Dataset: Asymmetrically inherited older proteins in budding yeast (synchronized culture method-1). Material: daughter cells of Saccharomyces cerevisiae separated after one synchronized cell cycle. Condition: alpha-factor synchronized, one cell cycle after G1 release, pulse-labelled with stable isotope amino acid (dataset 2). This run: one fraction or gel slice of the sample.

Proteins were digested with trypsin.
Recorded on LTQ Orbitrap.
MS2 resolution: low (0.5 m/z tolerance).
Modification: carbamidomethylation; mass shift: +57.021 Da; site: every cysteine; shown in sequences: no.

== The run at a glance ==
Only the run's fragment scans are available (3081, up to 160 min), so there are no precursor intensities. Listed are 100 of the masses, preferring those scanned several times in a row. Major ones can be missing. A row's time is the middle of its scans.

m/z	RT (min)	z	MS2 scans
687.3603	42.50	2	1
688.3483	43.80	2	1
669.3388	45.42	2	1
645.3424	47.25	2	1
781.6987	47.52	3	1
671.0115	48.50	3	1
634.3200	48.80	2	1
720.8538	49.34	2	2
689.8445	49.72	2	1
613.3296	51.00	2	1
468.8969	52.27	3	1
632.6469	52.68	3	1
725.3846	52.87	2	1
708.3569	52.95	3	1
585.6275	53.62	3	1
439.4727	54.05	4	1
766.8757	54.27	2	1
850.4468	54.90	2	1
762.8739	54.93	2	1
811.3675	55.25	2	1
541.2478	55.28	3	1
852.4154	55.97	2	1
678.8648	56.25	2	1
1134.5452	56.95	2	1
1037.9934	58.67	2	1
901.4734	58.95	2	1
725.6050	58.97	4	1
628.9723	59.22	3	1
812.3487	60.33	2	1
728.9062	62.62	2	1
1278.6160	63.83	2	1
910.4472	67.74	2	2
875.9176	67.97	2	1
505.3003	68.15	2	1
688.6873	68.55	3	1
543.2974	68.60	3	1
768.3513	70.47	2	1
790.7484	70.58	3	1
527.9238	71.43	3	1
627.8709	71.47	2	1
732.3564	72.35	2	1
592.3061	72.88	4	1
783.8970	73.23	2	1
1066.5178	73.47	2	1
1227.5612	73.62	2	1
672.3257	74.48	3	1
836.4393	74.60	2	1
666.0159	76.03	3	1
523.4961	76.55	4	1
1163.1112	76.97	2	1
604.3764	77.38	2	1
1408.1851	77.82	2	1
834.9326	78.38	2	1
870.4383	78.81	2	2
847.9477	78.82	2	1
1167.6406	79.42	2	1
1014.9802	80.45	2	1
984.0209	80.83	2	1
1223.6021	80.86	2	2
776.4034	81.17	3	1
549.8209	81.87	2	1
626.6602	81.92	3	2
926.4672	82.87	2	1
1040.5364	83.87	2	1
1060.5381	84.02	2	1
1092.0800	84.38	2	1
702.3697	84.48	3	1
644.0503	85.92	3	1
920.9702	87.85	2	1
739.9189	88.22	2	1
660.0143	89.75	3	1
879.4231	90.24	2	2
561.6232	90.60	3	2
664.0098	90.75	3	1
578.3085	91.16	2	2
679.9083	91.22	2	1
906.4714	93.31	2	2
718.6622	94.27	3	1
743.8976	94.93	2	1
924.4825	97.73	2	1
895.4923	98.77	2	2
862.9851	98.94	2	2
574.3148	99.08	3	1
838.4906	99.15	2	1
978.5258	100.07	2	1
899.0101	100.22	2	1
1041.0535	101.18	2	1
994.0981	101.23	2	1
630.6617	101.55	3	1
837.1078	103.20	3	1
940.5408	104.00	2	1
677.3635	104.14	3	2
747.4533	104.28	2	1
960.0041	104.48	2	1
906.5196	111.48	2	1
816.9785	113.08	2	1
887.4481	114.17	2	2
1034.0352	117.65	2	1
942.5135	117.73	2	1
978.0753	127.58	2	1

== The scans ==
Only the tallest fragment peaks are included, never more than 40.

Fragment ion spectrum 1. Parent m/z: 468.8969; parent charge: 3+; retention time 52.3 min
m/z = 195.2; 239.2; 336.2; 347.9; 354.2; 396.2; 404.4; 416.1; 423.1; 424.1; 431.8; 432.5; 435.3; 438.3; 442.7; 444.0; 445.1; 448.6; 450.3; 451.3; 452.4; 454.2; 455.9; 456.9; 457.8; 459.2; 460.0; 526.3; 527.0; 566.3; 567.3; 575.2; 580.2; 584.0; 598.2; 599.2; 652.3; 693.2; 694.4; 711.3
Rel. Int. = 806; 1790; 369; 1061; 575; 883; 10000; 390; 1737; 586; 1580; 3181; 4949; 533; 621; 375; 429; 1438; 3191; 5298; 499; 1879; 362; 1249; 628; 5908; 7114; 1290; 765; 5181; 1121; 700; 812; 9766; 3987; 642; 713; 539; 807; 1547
Plausible peptides:
* THDDELKDYIR, 0.99
Source protein: Mitotic spindle checkpoint component MAD2 (MAD2, P40958)
Marked peaks: 239.2 b_2; 336.2 b_3-H2O; 347.9 y_5^2; 354.2 b_3; 404.4 y_6^2; 435.3 y_10^3; 451.3 y_3; 452.4 y_3+i; 526.3 y_8^2; 566.3 y_4; 567.3 y_4+i; 580.2 b_5-H2O; 584.0 y_9^2; 598.2 b_5; 599.2 b_5+i; 652.3 y_10^2; 694.4 y_5; 711.3 b_6

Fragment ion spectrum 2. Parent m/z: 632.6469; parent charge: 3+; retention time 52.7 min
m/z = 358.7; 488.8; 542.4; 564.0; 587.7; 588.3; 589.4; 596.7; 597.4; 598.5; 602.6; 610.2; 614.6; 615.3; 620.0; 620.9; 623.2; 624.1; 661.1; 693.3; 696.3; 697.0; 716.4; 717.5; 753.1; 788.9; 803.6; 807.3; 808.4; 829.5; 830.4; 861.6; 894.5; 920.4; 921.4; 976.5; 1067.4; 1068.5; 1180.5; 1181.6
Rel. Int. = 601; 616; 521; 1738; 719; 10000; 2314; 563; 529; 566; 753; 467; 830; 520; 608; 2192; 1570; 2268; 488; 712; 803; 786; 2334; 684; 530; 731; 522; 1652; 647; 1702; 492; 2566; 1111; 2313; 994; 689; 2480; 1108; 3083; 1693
Plausible peptides:
* YRDEENIFIKPSNDR, 0.99
Source protein: Actin-related protein 2/3 complex subunit 2 (ARC35, P53731)
Marked peaks: 358.7 y_6^2; 488.8 y_8^2; 588.3 y_5; 589.4 y_5+i; 693.3 b_5; 716.4 y_6; 717.5 y_6+i; 788.9 y_13^2; 807.3 b_6; 808.4 b_6+i; 829.5 y_7; 830.4 y_7+i; 861.6 b_14^2; 920.4 b_7; 921.4 b_7+i; 976.5 y_8; 1067.4 b_8; 1068.5 b_8+i; 1180.5 b_9; 1181.6 b_9+i

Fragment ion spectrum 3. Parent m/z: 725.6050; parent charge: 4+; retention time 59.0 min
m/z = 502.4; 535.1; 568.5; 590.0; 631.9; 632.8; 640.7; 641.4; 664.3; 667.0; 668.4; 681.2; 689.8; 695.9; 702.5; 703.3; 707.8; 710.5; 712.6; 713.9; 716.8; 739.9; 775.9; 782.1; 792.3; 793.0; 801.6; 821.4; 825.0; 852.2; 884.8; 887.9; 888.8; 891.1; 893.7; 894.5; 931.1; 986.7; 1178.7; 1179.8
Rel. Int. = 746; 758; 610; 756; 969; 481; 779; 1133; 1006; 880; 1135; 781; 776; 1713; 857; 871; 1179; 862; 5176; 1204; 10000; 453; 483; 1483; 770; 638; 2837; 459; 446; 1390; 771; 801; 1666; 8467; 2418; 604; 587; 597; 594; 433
Plausible peptides:
* QTPTEEESHSATPTPKPLSYSEVVER, 0.90
Source protein: Protein PSP2 (PSP2, P50109)
Marked peaks: 590.0 y_10^2; 667.0 y_18^3; 695.9 y_19^3; 702.5 y_12^2; 739.9 b_14-H2O^2; 782.1 y_21^3; 801.6 y_14^2; 852.2 y_15^2; 887.9 y_16^2; 891.1 y_24^3; 931.1 y_17^2; 1178.7 y_10; 1179.8 y_10+i

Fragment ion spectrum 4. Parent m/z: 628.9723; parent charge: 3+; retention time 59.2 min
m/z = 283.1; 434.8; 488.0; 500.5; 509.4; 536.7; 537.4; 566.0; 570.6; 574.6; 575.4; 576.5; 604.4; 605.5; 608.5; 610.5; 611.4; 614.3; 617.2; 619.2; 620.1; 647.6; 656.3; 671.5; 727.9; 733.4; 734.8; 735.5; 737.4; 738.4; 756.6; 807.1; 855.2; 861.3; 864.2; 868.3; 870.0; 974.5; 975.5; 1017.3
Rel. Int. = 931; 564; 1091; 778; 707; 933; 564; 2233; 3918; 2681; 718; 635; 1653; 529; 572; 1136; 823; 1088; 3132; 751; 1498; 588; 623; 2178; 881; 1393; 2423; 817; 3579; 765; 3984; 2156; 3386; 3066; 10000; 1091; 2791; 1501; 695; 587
Plausible peptides:
* SANTGLTDKEMYDQALK, 0.99
Source protein: Meiotic sister-chromatid recombination protein 3 (MSC3, Q05812)
Marked peaks: 434.8 y_7^2; 509.4 b_10^2; 566.0 b_11-H2O^2; 574.6 b_11^2 or y_5; 656.3 b_12^2; 671.5 y_11^2; 727.9 y_12^2; 737.4 y_6; 738.4 y_6+i; 756.6 y_13^2; 807.1 y_14^2; 864.2 y_15^2; 868.3 y_7; 870.0 b_16^2; 1017.3 b_10

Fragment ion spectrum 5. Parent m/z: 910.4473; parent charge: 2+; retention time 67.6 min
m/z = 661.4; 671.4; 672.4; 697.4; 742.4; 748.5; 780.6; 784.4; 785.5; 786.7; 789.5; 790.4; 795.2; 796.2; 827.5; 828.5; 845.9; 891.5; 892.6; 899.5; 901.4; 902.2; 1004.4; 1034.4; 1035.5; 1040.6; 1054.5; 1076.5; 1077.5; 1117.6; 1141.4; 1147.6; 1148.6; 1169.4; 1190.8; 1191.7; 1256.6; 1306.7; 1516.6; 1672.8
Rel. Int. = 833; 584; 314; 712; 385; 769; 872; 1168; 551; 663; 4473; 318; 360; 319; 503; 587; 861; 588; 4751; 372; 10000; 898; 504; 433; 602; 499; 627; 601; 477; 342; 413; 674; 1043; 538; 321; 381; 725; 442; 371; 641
Plausible peptides:
* ELPSHSEEYSPLLYR, 0.99
Source protein: Vacuolar transporter chaperone complex subunit 2 (VTC2, P43585)
Marked peaks: 661.4 y_5; 697.4 y_11^2; 748.5 y_6; 780.6 y_13-H2O^2 or b_7; 789.5 y_13^2; 845.9 y_14^2; 891.5 b_8-H2O; 901.4 parent-H2O^2; 1040.6 y_8; 1054.5 b_9-H2O; 1141.4 b_10-H2O; 1672.8 y_14-H2O

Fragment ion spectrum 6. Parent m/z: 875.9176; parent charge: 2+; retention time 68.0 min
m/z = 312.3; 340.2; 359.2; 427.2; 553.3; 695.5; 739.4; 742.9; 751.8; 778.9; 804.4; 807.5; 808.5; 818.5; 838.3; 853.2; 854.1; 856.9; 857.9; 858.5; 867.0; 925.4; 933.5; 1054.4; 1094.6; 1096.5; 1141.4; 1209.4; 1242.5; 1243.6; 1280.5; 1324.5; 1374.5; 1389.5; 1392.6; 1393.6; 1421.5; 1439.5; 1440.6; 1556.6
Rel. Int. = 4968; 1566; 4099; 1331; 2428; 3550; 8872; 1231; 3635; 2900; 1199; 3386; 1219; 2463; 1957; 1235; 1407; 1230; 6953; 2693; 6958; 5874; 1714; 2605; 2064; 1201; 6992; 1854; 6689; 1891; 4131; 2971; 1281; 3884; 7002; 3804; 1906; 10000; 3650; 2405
Plausible peptides:
* TFLFTSESVGEGHPDK, 0.99
Source protein: S-adenosylmethionine synthase 2 (SAM2, P19358) (or a close relative)
Marked peaks: 359.2 y_3; 553.3 y_5; 695.5 y_13^2; 739.4 y_7; 742.9 y_14-H2O^2; 751.8 y_14^2; 838.3 y_8; 867.0 parent-H2O^2; 925.4 y_9; 1054.4 y_10; 1141.4 y_11; 1242.5 y_12; 1243.6 y_12+i; 1374.5 b_13-H2O; 1389.5 y_13; 1392.6 b_13; 1393.6 b_13+i

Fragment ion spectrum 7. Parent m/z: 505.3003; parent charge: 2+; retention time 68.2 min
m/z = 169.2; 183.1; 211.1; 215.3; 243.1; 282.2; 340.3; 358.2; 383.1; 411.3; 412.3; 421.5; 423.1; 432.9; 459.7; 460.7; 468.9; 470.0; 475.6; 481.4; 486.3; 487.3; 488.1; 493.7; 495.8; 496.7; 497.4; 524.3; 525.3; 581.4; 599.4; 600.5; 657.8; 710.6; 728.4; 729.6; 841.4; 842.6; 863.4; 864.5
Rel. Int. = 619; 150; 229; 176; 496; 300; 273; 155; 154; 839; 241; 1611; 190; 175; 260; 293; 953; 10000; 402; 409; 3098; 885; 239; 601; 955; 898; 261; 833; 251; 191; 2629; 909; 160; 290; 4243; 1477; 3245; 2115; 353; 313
Plausible peptides:
* APIEIPLEK, 0.99
Source protein: Protein SCP160 (SCP160, P06105)
Marked peaks: 169.2 b_2; 282.2 b_3; 411.3 b_4; 412.3 b_4+i; 421.5 y_7^2; 470.0 y_8^2; 486.3 y_4; 487.3 y_4+i; 524.3 b_5; 525.3 b_5+i; 581.4 y_5-H2O; 599.4 y_5; 600.5 y_5+i; 728.4 y_6; 729.6 y_6+i; 841.4 y_7; 842.6 y_7+i; 863.4 b_8

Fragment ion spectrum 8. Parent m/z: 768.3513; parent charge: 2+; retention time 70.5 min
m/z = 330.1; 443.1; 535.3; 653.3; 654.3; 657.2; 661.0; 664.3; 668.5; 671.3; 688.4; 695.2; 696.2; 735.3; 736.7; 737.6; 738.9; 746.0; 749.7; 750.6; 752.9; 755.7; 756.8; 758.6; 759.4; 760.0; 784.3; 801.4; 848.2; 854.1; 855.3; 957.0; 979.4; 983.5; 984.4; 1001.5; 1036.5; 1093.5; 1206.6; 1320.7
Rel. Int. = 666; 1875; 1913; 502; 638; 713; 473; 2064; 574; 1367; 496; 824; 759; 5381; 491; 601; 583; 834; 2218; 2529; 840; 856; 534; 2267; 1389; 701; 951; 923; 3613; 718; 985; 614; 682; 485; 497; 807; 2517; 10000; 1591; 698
Plausible peptides:
* NTNIGGMIAECAER, 0.99
Source protein: tRNA-dihydrouridine(20) synthase [NAD(P)+] (SMM1, P53720)
Marked peaks: 330.1 b_3; 443.1 b_4; 535.3 y_4; 661.0 y_12^2; 664.3 y_5; 671.3 b_7-NH3; 688.4 b_7; 735.3 y_6; 784.3 b_8-NH3; 801.4 b_8; 848.2 y_7; 855.3 b_9-NH3; 979.4 y_8; 983.5 b_10-H2O; 984.4 b_10-NH3; 1001.5 b_10; 1036.5 y_9; 1093.5 y_10; 1206.6 y_11; 1320.7 y_12

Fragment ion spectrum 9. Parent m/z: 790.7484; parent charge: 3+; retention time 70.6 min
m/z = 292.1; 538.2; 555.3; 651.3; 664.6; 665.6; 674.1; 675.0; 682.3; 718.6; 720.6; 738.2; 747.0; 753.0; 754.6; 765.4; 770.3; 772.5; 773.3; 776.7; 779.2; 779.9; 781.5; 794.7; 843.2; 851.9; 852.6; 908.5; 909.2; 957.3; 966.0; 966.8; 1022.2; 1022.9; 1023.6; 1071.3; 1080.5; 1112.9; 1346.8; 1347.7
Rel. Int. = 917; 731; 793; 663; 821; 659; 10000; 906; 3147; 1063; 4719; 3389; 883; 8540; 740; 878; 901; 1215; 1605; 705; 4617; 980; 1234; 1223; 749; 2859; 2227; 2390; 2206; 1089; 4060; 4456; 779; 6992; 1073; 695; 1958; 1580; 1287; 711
Plausible peptides:
* NPDLDIDLKPSTQIRPYQEK, 0.99
Source protein: General transcription and DNA repair factor IIH helicase/translocase subunit XPB/SSL2 (SSL2, Q00578)
Marked peaks: 538.2 b_5-NH3; 555.3 b_5; 651.3 b_6-NH3; 674.1 y_11^2; 682.3 y_17^3; 720.6 y_18^3; 738.2 y_12^2; 753.0 y_19^3; 765.4 b_7-H2O; 794.7 y_13^2; 843.2 y_14-H2O^2; 851.9 y_14^2; 908.5 y_15^2; 957.3 y_16-H2O^2 or y_16-NH3^2; 966.0 y_16^2; 1022.9 y_17^2; 1071.3 y_18-H2O^2; 1080.5 y_18^2; 1112.9 b_19^2; 1346.8 y_11; 1347.7 y_11+i

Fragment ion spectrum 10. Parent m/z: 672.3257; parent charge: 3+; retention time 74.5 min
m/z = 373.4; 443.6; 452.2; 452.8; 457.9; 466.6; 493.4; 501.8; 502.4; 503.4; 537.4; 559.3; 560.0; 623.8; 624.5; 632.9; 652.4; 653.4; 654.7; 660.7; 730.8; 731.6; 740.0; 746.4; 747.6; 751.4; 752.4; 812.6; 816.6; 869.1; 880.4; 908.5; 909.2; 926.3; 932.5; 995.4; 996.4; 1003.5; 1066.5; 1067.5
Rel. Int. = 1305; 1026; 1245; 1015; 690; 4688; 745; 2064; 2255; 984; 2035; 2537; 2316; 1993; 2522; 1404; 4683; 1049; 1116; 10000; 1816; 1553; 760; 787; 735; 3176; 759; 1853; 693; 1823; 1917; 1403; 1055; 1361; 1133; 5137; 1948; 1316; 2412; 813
Plausible peptides:
* QAAIHQNWADEVDYLNK, 0.99
Source protein: S-adenosylmethionine decarboxylase proenzyme (SPE2, P21182)
Marked peaks: 466.6 b_8-H2O^2 or b_8-NH3^2; 493.4 a_5; 501.8 b_9-H2O^2; 537.4 y_4; 559.3 b_10-H2O^2; 623.8 b_11-H2O^2 or y_16-H2O^3; 632.9 b_11^2; 652.4 y_5; 653.4 y_5+i; 730.8 b_13-H2O^2; 740.0 b_13^2; 746.4 b_7-NH3; 751.4 y_6; 752.4 y_6+i; 816.6 y_13^2; 869.1 b_15-H2O^2; 880.4 y_7; 908.5 y_15^2; 995.4 y_8; 996.4 y_8+i; 1066.5 y_9; 1067.5 y_9+i

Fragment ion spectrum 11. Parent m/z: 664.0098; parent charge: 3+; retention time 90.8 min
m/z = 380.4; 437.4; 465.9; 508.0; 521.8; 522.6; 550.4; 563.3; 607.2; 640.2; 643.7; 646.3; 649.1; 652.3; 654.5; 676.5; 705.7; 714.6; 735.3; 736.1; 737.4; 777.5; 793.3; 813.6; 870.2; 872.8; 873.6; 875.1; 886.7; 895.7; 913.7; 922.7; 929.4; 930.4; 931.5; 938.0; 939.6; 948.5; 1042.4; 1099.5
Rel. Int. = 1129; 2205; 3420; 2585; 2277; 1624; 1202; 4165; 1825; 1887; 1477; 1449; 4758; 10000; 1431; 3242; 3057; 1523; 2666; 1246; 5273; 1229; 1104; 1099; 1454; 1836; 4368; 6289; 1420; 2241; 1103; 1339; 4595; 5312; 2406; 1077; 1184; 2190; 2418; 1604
Plausible peptides:
* ISLDHESFLGNTLSEISK, 0.90
Source protein: Dihydrofolate synthetase (FOL3, Q12676)
Marked peaks: 521.8 b_9^2; 550.4 b_10^2; 563.3 y_5; 607.2 b_11^2; 676.5 y_6; 714.6 b_13^2; 777.5 y_7; 895.7 y_16^2; 913.7 b_17-H2O^2; 922.7 b_17^2; 929.4 b_8; 948.5 y_9; 1042.4 b_9; 1099.5 b_10

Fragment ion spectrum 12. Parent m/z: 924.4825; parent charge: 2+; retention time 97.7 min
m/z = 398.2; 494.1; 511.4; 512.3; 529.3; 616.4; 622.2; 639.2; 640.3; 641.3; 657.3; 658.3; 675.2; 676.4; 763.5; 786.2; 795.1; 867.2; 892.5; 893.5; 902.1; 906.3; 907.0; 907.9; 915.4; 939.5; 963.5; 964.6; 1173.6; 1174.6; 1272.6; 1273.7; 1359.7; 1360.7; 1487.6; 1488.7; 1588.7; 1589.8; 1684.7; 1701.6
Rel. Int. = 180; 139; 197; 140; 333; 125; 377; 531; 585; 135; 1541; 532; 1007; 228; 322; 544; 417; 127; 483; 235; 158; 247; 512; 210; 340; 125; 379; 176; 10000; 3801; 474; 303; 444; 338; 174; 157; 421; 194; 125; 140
Plausible peptides:
* MQTQSVPLAEFNEILK, 0.99
Source protein: Ribonuclease Z (TRZ1, P36159)
Marked peaks: 616.4 y_5; 657.3 b_6-H2O; 675.2 b_6; 676.4 b_6+i; 763.5 y_6; 795.1 y_14^2; 892.5 y_7; 893.5 y_7+i; 915.4 parent-H2O^2; 939.5 b_9-NH3; 963.5 y_8; 964.6 y_8+i; 1173.6 y_10; 1174.6 y_10+i; 1272.6 y_11; 1273.7 y_11+i; 1359.7 y_12; 1360.7 y_12+i

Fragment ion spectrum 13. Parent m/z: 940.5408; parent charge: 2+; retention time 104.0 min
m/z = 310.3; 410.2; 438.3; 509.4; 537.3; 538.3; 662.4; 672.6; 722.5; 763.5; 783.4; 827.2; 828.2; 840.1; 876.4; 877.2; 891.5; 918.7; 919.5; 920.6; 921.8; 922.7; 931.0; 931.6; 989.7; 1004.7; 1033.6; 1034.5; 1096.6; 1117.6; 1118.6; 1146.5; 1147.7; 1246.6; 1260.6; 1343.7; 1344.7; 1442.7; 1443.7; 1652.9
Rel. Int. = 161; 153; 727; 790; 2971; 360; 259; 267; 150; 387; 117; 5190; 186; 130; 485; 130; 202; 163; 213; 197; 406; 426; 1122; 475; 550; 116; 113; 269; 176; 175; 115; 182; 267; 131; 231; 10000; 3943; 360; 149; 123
Plausible peptides:
* AGVPLVPGSLLITSVEEAK, 0.90
Source protein: Urea amidolyase (DUR1,2, P32528)
Marked peaks: 438.3 b_5; 509.4 a_6; 537.3 b_6; 538.3 b_6+i; 662.4 y_6; 672.6 y_13^2; 763.5 y_7; 827.2 y_16^2; 876.4 y_8; 877.2 y_8+i; 891.5 b_10; 931.6 parent-H2O^2; 989.7 y_9; 1004.7 b_11; 1343.7 y_13; 1344.7 y_13+i; 1442.7 y_14; 1443.7 y_14+i

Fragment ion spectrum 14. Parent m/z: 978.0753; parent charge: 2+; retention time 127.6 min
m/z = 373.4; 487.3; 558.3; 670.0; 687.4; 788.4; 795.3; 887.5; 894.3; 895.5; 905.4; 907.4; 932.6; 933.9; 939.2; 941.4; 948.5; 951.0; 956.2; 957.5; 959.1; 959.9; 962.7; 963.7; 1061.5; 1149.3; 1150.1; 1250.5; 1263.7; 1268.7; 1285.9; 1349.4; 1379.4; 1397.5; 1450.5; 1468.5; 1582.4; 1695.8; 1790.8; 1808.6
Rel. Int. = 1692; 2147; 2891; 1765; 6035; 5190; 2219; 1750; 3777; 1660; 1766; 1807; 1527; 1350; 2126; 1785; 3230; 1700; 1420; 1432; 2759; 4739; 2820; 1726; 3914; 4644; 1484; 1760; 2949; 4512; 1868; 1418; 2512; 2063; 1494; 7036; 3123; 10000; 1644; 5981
Plausible peptides:
* GEALLVVLVSSVTEANIIK, 0.99
Source protein: Small ribosomal subunit protein eS12 (RPS12, P48589)
Marked peaks: 373.4 y_3; 487.3 y_4; 558.3 y_5; 687.4 y_6; 788.4 y_7; 795.3 b_8; 887.5 y_8; 894.3 b_9; 1061.5 y_10; 1250.5 b_13-H2O; 1268.7 b_13; 1397.5 b_14; 1450.5 b_15-H2O; 1468.5 b_15; 1582.4 b_16; 1695.8 b_17; 1790.8 b_18-H2O

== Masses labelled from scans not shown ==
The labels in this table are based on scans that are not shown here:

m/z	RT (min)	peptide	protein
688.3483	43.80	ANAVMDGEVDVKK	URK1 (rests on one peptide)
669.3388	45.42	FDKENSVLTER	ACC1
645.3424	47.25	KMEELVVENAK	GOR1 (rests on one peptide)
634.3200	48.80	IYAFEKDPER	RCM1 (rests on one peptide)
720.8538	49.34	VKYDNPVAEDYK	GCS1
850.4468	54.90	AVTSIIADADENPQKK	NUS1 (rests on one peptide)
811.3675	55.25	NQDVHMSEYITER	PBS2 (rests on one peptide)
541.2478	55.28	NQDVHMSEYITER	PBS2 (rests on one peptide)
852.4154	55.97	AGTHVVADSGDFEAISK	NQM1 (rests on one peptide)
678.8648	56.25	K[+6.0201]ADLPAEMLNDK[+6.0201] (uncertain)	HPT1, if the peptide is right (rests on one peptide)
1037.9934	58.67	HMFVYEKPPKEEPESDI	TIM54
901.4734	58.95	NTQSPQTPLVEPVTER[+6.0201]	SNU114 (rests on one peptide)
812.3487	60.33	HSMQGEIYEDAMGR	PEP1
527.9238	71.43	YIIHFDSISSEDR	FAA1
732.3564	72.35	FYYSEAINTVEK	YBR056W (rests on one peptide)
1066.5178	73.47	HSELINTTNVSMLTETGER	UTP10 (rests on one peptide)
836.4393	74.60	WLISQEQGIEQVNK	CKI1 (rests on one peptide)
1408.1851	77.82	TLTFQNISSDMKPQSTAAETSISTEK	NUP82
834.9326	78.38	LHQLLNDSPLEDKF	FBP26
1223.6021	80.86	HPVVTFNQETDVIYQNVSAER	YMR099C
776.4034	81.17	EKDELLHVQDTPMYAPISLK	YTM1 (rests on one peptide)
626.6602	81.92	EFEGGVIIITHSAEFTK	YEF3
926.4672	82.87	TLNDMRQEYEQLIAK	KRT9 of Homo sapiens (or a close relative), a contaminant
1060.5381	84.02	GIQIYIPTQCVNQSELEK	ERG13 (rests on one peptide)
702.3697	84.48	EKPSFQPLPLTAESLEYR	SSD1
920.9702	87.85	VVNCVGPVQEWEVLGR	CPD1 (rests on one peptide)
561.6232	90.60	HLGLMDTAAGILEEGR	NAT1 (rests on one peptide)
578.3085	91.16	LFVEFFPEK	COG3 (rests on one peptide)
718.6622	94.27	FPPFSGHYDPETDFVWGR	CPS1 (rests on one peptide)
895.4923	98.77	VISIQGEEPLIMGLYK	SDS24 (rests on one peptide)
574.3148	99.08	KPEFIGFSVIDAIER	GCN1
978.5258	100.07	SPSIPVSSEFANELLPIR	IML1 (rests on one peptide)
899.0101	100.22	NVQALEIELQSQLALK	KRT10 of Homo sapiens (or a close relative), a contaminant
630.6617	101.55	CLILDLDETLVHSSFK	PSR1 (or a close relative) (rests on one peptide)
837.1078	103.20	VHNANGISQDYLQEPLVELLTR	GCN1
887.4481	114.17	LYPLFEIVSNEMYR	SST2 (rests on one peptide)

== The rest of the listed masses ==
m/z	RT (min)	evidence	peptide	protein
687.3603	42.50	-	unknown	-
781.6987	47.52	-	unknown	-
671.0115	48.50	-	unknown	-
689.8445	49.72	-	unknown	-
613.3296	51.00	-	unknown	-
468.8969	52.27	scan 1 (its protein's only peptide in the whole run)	THDDELKDYIR	MAD2 (rests on one peptide)
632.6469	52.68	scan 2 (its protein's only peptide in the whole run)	YRDEENIFIKPSNDR	ARC35 (rests on one peptide)
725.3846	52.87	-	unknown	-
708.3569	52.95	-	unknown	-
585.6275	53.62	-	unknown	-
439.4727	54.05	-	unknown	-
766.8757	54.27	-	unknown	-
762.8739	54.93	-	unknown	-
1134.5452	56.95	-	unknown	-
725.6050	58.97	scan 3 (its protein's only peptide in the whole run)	QTPTEEESHSATPTPKPLSYSEVVER	PSP2 (rests on one peptide)
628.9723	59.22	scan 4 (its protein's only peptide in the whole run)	SANTGLTDKEMYDQALK	MSC3 (rests on one peptide)
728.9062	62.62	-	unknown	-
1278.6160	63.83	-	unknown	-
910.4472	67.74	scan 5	ELPSHSEEYSPLLYR	VTC2
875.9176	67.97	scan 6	TFLFTSESVGEGHPDK	SAM2 (or a close relative)
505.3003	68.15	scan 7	APIEIPLEK	SCP160
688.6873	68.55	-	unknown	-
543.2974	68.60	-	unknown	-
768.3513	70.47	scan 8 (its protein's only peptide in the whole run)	NTNIGGMIAECAER	SMM1 (rests on one peptide)
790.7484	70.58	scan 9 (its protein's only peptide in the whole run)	NPDLDIDLKPSTQIRPYQEK	SSL2 (rests on one peptide)
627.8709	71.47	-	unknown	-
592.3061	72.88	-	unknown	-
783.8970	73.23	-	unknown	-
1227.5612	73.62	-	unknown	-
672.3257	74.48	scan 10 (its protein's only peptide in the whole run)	QAAIHQNWADEVDYLNK	SPE2 (rests on one peptide)
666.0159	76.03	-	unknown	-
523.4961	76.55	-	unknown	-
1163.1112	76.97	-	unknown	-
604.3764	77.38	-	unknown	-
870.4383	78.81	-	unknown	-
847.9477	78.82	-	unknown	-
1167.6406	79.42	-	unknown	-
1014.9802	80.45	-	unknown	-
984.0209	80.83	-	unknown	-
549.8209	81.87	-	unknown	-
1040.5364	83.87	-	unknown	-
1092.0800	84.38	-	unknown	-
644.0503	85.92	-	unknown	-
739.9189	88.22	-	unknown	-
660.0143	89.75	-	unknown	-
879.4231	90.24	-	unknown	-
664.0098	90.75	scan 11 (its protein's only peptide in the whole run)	ISLDHESFLGNTLSEISK	FOL3 (rests on one peptide)
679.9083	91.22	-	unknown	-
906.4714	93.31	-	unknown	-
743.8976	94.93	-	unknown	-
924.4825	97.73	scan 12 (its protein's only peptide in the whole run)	MQTQSVPLAEFNEILK	TRZ1 (rests on one peptide)
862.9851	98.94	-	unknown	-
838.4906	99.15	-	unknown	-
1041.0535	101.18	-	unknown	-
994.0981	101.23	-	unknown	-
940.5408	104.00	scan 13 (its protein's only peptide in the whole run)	AGVPLVPGSLLITSVEEAK	DUR1,2 (rests on one peptide)
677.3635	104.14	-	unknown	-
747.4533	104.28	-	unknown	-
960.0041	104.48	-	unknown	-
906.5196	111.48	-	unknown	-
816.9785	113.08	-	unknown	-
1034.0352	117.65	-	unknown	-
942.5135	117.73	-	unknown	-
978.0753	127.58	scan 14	GEALLVVLVSSVTEANIIK	RPS12

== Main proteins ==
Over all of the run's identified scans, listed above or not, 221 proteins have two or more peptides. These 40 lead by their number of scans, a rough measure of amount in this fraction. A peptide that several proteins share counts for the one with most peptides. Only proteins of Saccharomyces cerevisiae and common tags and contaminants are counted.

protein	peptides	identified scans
Glyceraldehyde-3-phosphate dehydrogenase 3 (TDH3, P00359)	5	83
Alcohol dehydrogenase 1 (ADH1, P00330)	2	55
Elongation factor 1-alpha (TEF1, P02994)	4	41
Ribosome-associated molecular chaperone SSB1 (SSB1, P11484)	5	34
Phosphoglycerate kinase (PGK1, P00560)	2	32
ATP-dependent RNA helicase eIF4A (TIF1, P10081)	4	27
Small ribosomal subunit protein uS8A (RPS22A, P0C0W1) (or a close relative)	3	25
Elongation factor 3A (YEF3, P16521)	4	23
Triosephosphate isomerase (TPI1, P00942)	4	20
Ketol-acid reductoisomerase, mitochondrial (ILV5, P06168)	2	20
Actin (ACT1, P60010)	3	17
Fatty acid synthase subunit alpha (FAS2, P19097)	7	12
Alanine--tRNA ligase, mitochondrial (ALA1, P40825)	6	11
Fatty acid synthase subunit beta (FAS1, P07149)	4	11
Keratin, type I cytoskeletal 9 (KRT9, P35527, Homo sapiens), a common contaminant	3	10
Heat shock protein SSA1 (SSA1, P10591)	8	9
Acetyl-CoA carboxylase (ACC1, Q00955)	7	9
Protein transport protein SEC23 (SEC23, P15303)	6	9
Long-chain-fatty-acid--CoA ligase 1 (FAA1, P30624)	5	8
Valine--tRNA ligase, mitochondrial (VAS1, P07806)	5	8
ATP-dependent molecular chaperone HSC82 (HSC82, P15108) (or a close relative)	3	8
S-adenosylmethionine synthase 2 (SAM2, P19358)	3	7
Obg-like ATPase 1 (OLA1, P38219)	3	7
Glucose-6-phosphate isomerase (PGI1, P12709)	3	7
ADP-ribosylation factor GTPase-activating protein GCS1 (GCS1, P35197)	5	6
Elongation factor 2 (EFT1, P32324)	5	6
Branched-chain-amino-acid aminotransferase, cytosolic (BAT2, P47176)	4	6
Serine--tRNA ligase, cytoplasmic (SES1, P07284)	4	6
Pyruvate decarboxylase isozyme 1 (PDC1, P06169)	4	6
ATP-dependent RNA helicase MAK5 (MAK5, P38112)	3	6
Importin subunit beta-4 (KAP123, P40069)	3	6
Phenylalanine--tRNA ligase beta subunit (FRS1, P15624)	3	6
Large ribosomal subunit protein uL22A (RPL17A, P05740) (or a close relative)	2	6
DNA-directed RNA polymerase I subunit RPA190 (RPA190, P10964)	4	5
Import motor subunit, mitochondrial (SSC1, P0CS90)	4	5
6-phosphogluconate dehydrogenase, decarboxylating 1 (GND1, P38720)	3	5
Actin cytoskeleton-regulatory complex protein PAN1 (PAN1, P32521)	3	5
NADPH-dependent alpha-keto amide reductase (YDL124W, Q07551)	3	5
DNA-directed RNA polymerase II subunit RPB1 (RPO21, P04050)	3	5
Serine palmitoyltransferase 1 (LCB1, P25045)	3	5